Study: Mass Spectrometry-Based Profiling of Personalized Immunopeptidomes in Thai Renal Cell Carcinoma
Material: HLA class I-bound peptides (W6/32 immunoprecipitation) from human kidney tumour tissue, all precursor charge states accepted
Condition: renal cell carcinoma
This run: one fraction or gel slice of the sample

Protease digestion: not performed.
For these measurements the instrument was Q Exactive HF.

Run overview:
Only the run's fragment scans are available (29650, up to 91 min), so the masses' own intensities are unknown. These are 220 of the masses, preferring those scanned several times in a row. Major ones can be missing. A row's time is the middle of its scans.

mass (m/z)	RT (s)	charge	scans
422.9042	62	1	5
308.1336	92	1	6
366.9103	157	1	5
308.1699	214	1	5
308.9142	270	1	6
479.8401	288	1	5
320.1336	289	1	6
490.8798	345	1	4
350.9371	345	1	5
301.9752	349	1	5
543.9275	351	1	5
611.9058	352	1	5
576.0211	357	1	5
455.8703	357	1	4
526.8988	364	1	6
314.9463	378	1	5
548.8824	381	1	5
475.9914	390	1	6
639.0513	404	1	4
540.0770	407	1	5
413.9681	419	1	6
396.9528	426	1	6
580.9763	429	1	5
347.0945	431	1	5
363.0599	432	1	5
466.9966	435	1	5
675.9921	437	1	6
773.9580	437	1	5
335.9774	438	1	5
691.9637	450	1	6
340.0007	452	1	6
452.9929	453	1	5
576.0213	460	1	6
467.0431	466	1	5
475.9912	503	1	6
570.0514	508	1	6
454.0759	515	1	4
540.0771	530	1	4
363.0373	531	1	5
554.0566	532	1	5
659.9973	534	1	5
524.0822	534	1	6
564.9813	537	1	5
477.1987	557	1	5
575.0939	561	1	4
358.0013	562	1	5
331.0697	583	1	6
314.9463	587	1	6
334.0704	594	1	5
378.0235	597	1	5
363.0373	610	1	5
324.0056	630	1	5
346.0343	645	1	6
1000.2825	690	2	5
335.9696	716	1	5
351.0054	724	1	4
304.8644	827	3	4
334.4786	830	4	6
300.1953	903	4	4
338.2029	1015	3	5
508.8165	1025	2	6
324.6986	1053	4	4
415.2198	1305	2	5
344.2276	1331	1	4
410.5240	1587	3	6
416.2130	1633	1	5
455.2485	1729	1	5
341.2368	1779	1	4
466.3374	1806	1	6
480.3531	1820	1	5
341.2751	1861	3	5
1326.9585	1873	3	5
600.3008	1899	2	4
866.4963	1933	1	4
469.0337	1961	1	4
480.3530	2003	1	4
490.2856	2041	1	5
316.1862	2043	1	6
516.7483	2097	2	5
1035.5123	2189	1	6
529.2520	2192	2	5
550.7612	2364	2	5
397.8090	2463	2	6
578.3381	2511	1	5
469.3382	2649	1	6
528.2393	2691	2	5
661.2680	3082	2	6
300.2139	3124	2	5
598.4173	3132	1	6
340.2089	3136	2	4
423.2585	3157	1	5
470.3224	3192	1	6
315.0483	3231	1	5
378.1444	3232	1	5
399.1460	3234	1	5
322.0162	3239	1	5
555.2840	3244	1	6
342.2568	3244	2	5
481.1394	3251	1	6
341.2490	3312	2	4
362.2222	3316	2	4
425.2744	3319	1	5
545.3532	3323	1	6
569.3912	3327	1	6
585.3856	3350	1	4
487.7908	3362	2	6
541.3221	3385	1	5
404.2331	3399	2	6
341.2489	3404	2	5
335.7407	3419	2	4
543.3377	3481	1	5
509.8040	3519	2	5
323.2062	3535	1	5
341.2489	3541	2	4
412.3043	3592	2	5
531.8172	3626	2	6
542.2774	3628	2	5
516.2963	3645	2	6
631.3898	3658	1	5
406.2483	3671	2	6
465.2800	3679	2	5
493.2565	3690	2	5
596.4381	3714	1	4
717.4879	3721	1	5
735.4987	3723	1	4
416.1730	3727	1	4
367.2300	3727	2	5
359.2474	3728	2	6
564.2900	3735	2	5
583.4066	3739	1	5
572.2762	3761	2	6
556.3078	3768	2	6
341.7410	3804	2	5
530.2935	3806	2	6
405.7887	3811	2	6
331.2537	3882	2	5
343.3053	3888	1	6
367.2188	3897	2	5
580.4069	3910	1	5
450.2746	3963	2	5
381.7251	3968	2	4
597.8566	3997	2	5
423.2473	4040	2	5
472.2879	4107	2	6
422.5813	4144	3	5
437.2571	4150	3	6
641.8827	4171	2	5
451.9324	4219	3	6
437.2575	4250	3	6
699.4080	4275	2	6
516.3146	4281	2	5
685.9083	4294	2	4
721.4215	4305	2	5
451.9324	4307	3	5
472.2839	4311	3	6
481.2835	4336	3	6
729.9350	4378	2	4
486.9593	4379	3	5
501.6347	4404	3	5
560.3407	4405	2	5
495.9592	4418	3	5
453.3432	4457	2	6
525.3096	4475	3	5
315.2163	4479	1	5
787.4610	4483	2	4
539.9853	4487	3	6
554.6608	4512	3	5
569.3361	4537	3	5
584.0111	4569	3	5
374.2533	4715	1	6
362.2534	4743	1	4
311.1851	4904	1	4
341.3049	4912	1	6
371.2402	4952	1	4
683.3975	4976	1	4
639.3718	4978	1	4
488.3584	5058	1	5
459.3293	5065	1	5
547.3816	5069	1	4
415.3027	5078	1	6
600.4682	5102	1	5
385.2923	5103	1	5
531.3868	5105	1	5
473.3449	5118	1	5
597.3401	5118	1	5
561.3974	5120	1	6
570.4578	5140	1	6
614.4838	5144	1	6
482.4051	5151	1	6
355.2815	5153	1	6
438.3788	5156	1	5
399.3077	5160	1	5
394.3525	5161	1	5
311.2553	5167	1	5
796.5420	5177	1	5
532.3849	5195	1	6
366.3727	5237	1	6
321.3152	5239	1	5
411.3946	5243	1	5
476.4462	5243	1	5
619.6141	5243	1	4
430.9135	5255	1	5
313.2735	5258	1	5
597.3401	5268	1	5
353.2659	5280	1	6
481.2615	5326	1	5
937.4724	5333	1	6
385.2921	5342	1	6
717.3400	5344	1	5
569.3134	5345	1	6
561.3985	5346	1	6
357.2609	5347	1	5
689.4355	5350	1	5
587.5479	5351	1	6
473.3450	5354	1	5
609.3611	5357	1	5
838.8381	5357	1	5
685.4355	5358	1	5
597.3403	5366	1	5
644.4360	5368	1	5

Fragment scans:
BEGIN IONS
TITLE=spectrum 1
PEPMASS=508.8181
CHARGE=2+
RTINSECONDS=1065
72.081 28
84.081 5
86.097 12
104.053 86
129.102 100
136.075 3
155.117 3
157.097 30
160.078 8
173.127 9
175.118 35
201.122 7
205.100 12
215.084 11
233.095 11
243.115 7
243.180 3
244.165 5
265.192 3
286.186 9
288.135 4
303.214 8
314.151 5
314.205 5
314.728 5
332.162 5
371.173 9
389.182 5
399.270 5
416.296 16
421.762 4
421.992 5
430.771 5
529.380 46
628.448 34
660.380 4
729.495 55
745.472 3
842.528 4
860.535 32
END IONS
Fragment ions: 175.12 y1 +R, 303.21 y2 +K, 416.30 y3 +I, 529.38 y4 +L, 265.19 y4^2, 628.45 y5 +V, 314.73 y5^2, 729.50 y6 +T, 860.54 y7 +M, 430.77 y7^2, 157.10 b2 +GV, 288.14 b3 +M, 389.18 b4 +T, 421.76 b8^2, 286.19 y2-17, 399.27 y3-17, 371.17 b4-18, 129.10 a2, 173.13 int(TV-28), 201.12 int(TV), 205.10 int(MT-28), 215.08 int(MT-18), 233.10 int(MT), 314.15 int(VMT-18), 314.21 int(TVL), 332.16 int(VMT), 72.08 Imm-V, 84.08 Imm-K-17, 86.10 Imm-L/I, 104.05 Imm-M
Suggested sequence: GVMTVLIKR
Confidence: 99%

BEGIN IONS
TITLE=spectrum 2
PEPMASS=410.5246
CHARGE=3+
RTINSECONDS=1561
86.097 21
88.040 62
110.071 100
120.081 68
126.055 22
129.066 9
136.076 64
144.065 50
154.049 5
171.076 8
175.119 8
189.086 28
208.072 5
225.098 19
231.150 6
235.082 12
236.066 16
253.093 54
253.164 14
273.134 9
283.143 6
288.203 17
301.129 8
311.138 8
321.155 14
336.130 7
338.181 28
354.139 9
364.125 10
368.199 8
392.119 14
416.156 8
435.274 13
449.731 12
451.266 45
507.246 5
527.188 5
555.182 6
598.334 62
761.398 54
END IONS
Fragment ions: 338.18 y2 +RY, 451.27 y3 +L, 598.33 y4 +F, 761.40 y5 +Y, 449.73 y6^2 +H, 507.25 y7^2 +D, 321.16 y2-17, 88.04 a1, 189.09 a2, 225.10 int(DH-28), 253.09 int(DH), 273.13 int(HY-28), 283.14 int(YF-28), 301.13 int(HY), 311.14 int(YF), 336.13 int(TDH-18), 354.14 int(TDH), 416.16 int(DHY), 86.10 Imm-L/I, 110.07 Imm-H, 120.08 Imm-F, 136.08 Imm-Y
Suggested sequence: DTDHYFLRY
Confidence: 99%

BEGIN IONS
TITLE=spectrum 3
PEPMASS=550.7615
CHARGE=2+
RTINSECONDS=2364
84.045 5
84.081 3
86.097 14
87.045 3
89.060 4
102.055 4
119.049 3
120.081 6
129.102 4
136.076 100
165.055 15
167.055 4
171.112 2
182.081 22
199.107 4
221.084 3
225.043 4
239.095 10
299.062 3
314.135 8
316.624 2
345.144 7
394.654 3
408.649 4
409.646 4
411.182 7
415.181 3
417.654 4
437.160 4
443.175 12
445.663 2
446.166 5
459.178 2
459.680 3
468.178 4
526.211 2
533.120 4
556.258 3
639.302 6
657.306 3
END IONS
Fragment ions: 182.08 y1 +Y, 345.14 y2 +Y, 199.11 b2 +PT, 314.14 b3 +D, 443.18 b4 +E, 556.26 b5 +I, 657.31 b6 +T, 639.30 b6-18, 171.11 a2, 415.18 a4, 84.05 Imm-E-18, 86.10 Imm-L/I, 102.06 Imm-E, 136.08 Imm-Y
Suggested sequence: PTDEITVYY
Confidence: 99%

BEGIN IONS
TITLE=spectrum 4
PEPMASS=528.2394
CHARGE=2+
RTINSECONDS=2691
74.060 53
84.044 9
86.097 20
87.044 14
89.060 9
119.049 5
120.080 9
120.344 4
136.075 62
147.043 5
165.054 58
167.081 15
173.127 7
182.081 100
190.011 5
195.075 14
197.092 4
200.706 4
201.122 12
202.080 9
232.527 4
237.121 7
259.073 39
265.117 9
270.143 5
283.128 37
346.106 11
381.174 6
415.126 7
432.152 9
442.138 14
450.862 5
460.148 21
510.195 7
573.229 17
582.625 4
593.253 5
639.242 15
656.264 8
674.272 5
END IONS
Fragment ions: 182.08 y1 +Y, 283.13 y2 +T, 259.07 b2 +(pyro)-QM(ox), 346.11 b3 +S, 460.15 b4 +N, 573.23 b5 +I, 674.27 b6 +T, 265.12 y2-18, 195.08 b2-64, 442.14 b4-18, 656.26 b6-18, 84.04 a1, 432.15 a4, 173.13 int(TV-28), 201.12 int(TV), 202.08 int(SN), 74.06 Imm-T, 86.10 Imm-L/I, 136.08 Imm-Y
Suggested sequence: (pyro)-QM(ox)SNITVTY
Confidence: 99%

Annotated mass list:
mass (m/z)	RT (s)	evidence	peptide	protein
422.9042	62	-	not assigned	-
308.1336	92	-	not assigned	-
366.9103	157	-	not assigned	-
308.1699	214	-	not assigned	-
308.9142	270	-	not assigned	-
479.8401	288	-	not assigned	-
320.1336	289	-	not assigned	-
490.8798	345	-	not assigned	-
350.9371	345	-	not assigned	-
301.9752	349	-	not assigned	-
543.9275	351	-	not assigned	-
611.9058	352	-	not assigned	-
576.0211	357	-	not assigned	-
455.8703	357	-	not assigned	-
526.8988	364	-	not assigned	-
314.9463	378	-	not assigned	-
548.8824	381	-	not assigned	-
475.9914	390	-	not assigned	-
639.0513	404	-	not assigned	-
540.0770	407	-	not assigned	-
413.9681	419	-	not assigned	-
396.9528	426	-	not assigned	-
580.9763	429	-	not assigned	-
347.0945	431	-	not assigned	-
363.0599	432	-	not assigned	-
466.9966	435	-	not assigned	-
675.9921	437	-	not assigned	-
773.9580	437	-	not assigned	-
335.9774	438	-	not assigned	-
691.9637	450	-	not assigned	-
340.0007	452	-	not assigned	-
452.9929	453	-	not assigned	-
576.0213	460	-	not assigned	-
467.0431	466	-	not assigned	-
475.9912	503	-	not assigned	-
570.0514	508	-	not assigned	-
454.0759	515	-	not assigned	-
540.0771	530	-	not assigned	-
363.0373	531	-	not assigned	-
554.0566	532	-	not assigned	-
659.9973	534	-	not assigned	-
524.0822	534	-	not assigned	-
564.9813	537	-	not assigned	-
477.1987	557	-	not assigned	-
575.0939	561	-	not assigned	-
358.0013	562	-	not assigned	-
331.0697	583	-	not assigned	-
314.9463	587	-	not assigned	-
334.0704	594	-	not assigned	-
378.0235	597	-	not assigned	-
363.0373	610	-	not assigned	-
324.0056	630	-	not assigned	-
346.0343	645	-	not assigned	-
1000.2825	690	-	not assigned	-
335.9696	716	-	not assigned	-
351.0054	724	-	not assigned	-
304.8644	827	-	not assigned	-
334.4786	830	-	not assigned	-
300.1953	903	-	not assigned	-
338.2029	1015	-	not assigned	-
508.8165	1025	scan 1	GVMTVLIKR	HSPA8
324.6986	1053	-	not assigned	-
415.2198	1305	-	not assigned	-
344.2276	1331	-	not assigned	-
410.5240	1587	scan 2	DTDHYFLRY	PIGT
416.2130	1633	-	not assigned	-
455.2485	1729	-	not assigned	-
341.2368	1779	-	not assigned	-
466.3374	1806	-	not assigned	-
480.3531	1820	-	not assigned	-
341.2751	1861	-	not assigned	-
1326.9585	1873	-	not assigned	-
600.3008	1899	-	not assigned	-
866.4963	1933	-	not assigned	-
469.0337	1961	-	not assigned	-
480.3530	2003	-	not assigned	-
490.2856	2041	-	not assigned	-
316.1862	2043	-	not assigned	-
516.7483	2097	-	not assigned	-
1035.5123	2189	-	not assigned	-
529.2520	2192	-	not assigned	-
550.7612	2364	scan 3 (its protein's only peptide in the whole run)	PTDEITVYY	IARS1 (rests on one peptide)
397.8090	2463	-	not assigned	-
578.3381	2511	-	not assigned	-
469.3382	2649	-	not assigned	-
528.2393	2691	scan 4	(pyro)-QM(ox)SNITVTY	SNRPD3
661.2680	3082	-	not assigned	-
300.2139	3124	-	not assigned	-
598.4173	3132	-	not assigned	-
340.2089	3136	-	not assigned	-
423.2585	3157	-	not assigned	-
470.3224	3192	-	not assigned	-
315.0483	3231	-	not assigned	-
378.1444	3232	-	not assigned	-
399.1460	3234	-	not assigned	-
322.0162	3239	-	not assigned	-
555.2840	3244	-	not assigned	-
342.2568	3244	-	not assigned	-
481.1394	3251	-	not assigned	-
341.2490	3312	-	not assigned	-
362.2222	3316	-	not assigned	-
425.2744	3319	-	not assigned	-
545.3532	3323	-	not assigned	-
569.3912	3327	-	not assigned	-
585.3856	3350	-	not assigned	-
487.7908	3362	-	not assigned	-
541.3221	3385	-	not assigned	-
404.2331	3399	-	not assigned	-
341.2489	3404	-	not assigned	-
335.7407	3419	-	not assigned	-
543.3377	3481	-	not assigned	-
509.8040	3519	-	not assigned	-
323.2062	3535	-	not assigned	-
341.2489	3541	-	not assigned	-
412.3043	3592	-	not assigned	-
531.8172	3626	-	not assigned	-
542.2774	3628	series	likely an ethoxylated polymer, in a series 44.026 Da apart in neutral mass	-
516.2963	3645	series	likely an ethoxylated polymer, in a series 44.026 Da apart in neutral mass	-
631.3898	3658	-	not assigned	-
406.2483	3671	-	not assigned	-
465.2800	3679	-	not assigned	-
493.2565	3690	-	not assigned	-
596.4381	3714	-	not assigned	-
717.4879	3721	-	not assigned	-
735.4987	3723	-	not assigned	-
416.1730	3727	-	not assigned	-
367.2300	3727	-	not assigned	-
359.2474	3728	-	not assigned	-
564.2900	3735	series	likely an ethoxylated polymer, in a series 44.026 Da apart in neutral mass	-
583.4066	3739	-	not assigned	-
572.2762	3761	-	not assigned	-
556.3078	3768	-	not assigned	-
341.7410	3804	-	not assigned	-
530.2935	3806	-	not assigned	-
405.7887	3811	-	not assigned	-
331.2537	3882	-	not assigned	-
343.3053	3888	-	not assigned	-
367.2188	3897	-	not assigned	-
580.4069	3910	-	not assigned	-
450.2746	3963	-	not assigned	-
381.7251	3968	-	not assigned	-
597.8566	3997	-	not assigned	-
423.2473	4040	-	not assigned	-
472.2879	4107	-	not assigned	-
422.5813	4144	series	likely an ethoxylated polymer, in a series 44.026 Da apart in neutral mass	-
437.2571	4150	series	likely an ethoxylated polymer, in a series 44.026 Da apart in neutral mass	-
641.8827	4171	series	likely an ethoxylated polymer, in a series 44.026 Da apart in neutral mass	-
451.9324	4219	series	likely an ethoxylated polymer, in a series 44.026 Da apart in neutral mass	-
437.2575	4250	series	likely an ethoxylated polymer, in a series 44.026 Da apart in neutral mass	-
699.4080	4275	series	likely an ethoxylated polymer, in a series 44.026 Da apart in neutral mass	-
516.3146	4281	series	likely an ethoxylated polymer, in a series 44.026 Da apart in neutral mass	-
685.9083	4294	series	likely an ethoxylated polymer, in a series 44.026 Da apart in neutral mass	-
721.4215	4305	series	likely an ethoxylated polymer, in a series 44.026 Da apart in neutral mass	-
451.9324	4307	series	likely an ethoxylated polymer, in a series 44.026 Da apart in neutral mass	-
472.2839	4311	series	likely an ethoxylated polymer, in a series 44.026 Da apart in neutral mass	-
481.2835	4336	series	likely an ethoxylated polymer, in a series 44.026 Da apart in neutral mass	-
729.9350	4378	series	likely an ethoxylated polymer, in a series 44.026 Da apart in neutral mass	-
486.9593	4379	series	likely an ethoxylated polymer, in a series 44.026 Da apart in neutral mass	-
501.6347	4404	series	likely an ethoxylated polymer, in a series 44.026 Da apart in neutral mass	-
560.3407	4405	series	likely an ethoxylated polymer, in a series 44.026 Da apart in neutral mass	-
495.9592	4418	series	likely an ethoxylated polymer, in a series 44.026 Da apart in neutral mass	-
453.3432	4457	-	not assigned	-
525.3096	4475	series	likely an ethoxylated polymer, in a series 44.026 Da apart in neutral mass	-
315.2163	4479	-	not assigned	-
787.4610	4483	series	likely an ethoxylated polymer, in a series 44.026 Da apart in neutral mass	-
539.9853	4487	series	likely an ethoxylated polymer, in a series 44.026 Da apart in neutral mass	-
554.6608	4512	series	likely an ethoxylated polymer, in a series 44.026 Da apart in neutral mass	-
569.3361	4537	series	likely an ethoxylated polymer, in a series 44.026 Da apart in neutral mass	-
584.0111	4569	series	likely an ethoxylated polymer, in a series 44.026 Da apart in neutral mass	-
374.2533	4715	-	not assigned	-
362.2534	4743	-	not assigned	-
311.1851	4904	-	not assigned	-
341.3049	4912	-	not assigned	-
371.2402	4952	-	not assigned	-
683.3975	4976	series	likely an ethoxylated polymer, in a series 44.026 Da apart in neutral mass	-
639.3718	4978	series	likely an ethoxylated polymer, in a series 44.026 Da apart in neutral mass	-
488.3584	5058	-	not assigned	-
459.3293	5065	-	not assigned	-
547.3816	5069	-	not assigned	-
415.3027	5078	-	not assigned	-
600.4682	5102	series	likely an ethoxylated polymer, in a series 44.026 Da apart in neutral mass	-
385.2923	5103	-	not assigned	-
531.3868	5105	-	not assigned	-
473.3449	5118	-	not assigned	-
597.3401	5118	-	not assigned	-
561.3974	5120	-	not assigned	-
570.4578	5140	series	likely an ethoxylated polymer, in a series 44.026 Da apart in neutral mass	-
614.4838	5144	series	likely an ethoxylated polymer, in a series 44.026 Da apart in neutral mass	-
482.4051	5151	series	likely an ethoxylated polymer, in a series 44.026 Da apart in neutral mass	-
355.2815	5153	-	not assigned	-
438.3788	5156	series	likely an ethoxylated polymer, in a series 44.026 Da apart in neutral mass	-
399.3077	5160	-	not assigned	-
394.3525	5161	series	likely an ethoxylated polymer, in a series 44.026 Da apart in neutral mass	-
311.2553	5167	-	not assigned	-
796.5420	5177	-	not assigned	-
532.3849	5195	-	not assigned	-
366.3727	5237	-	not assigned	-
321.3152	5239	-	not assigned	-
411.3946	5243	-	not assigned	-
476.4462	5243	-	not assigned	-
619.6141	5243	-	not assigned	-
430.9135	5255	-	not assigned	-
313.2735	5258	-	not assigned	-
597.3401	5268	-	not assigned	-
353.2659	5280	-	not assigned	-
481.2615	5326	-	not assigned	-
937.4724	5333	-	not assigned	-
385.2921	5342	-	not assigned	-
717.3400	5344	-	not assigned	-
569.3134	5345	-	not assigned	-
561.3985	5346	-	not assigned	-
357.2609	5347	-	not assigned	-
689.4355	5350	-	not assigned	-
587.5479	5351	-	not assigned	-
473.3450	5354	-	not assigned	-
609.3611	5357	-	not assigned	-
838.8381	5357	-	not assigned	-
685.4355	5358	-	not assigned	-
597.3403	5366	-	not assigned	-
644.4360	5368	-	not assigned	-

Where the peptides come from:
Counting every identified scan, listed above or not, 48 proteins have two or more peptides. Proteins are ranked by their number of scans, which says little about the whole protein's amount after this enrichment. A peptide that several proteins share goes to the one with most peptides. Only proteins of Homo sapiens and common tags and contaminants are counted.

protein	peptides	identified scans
Perilipin-2 (PLIN2, Q99541)	4	11
Heat shock cognate 71 kDa protein (HSPA8, P11142)	4	8
Plasmanylethanolamine desaturase 1 (PEDS1, A5PLL7)	3	8
E3 ubiquitin-protein ligase RNF213 (RNF213, Q63HN8)	5	6
Vimentin (VIM, P08670)	2	6
GPI-anchor transamidase component PIGT (PIGT, Q969N2)	2	5
Small nuclear ribonucleoprotein Sm D3 (SNRPD3, P62318)	2	5
Nesprin-2 (SYNE2, Q8WXH0)	2	5
Gelsolin (GSN, P06396)	2	4
Polyunsaturated fatty acid 5-lipoxygenase (ALOX5, P09917)	2	4
AP-1 complex subunit beta-1 (AP1B1, Q10567)	2	4
Mitochondrial import inner membrane translocase subunit Tim23B (TIMM23B, Q5SRD1) (or a close relative)	2	4
Importin-7 (IPO7, O95373)	2	4
Erbin (ERBIN, Q96RT1)	3	3
Transducin beta-like protein 3 (TBL3, Q12788)	3	3
Histone H4 (H4C1, P62805)	2	3
Phospholipase A-2-activating protein (PLAA, Q9Y263)	2	3
Junction plakoglobin (JUP, P14923) (or a close relative)	2	3
Prostacyclin synthase (PTGIS, Q16647)	2	3
Filamin-A (FLNA, P21333)	2	3
Acyl-CoA dehydrogenase family member 10 (ACAD10, Q6JQN1)	2	3
BTB/POZ domain-containing protein KCTD3 (KCTD3, Q9Y597)	2	3
Hexokinase-2 (HK2, P52789)	2	3
Collagen alpha-3(VI) chain (COL6A3, P12111)	2	2
Semaphorin-4B (SEMA4B, Q9NPR2)	2	2
Plectin (PLEC, Q15149)	2	2
Pre-mRNA-processing-splicing factor 8 (PRPF8, Q6P2Q9)	2	2
AP-2 complex subunit alpha-2 (AP2A2, O94973)	2	2
Spectrin beta chain, non-erythrocytic 1 (SPTBN1, Q01082)	2	2
Transketolase (TKT, P29401)	2	2
BOS complex subunit NOMO1 (NOMO1, Q15155) (or a close relative)	2	2
Large ribosomal subunit protein eL24 (RPL24, P83731)	2	2
Cathepsin S (CTSS, P25774)	2	2
Splicing factor 3B subunit 3 (SF3B3, Q15393)	2	2
Talin-1 (TLN1, Q9Y490) (or a close relative)	2	2
Tumor necrosis factor alpha-induced protein 2 (TNFAIP2, Q03169)	2	2
DAZ-associated protein 2 (DAZAP2, Q15038)	2	2
HIG1 domain family member 1A, mitochondrial (HIGD1A, Q9Y241)	2	2
Eukaryotic translation initiation factor 4 gamma 3 (EIF4G3, O43432)	2	2
Transmembrane emp24 domain-containing protein 10 (TMED10, P49755)	2	2
Ankyrin-2 (ANK2, Q01484)	2	2
ATPase inhibitor, mitochondrial (ATP5IF1, Q9UII2)	2	2
Microtubule-actin cross-linking factor 1, isoforms 1/2/3/4/5 (MACF1, Q9UPN3)	2	2
Serine-protein kinase ATM (ATM, Q13315)	2	2
Clathrin heavy chain 1 (CLTC, Q00610)	2	2
Pyridoxal kinase (PDXK, O00764)	2	2
1-phosphatidylinositol 4,5-bisphosphate phosphodiesterase gamma-1 (PLCG1, P19174)	2	2
Rho GTPase-activating protein 1 (ARHGAP1, Q07960)	2	2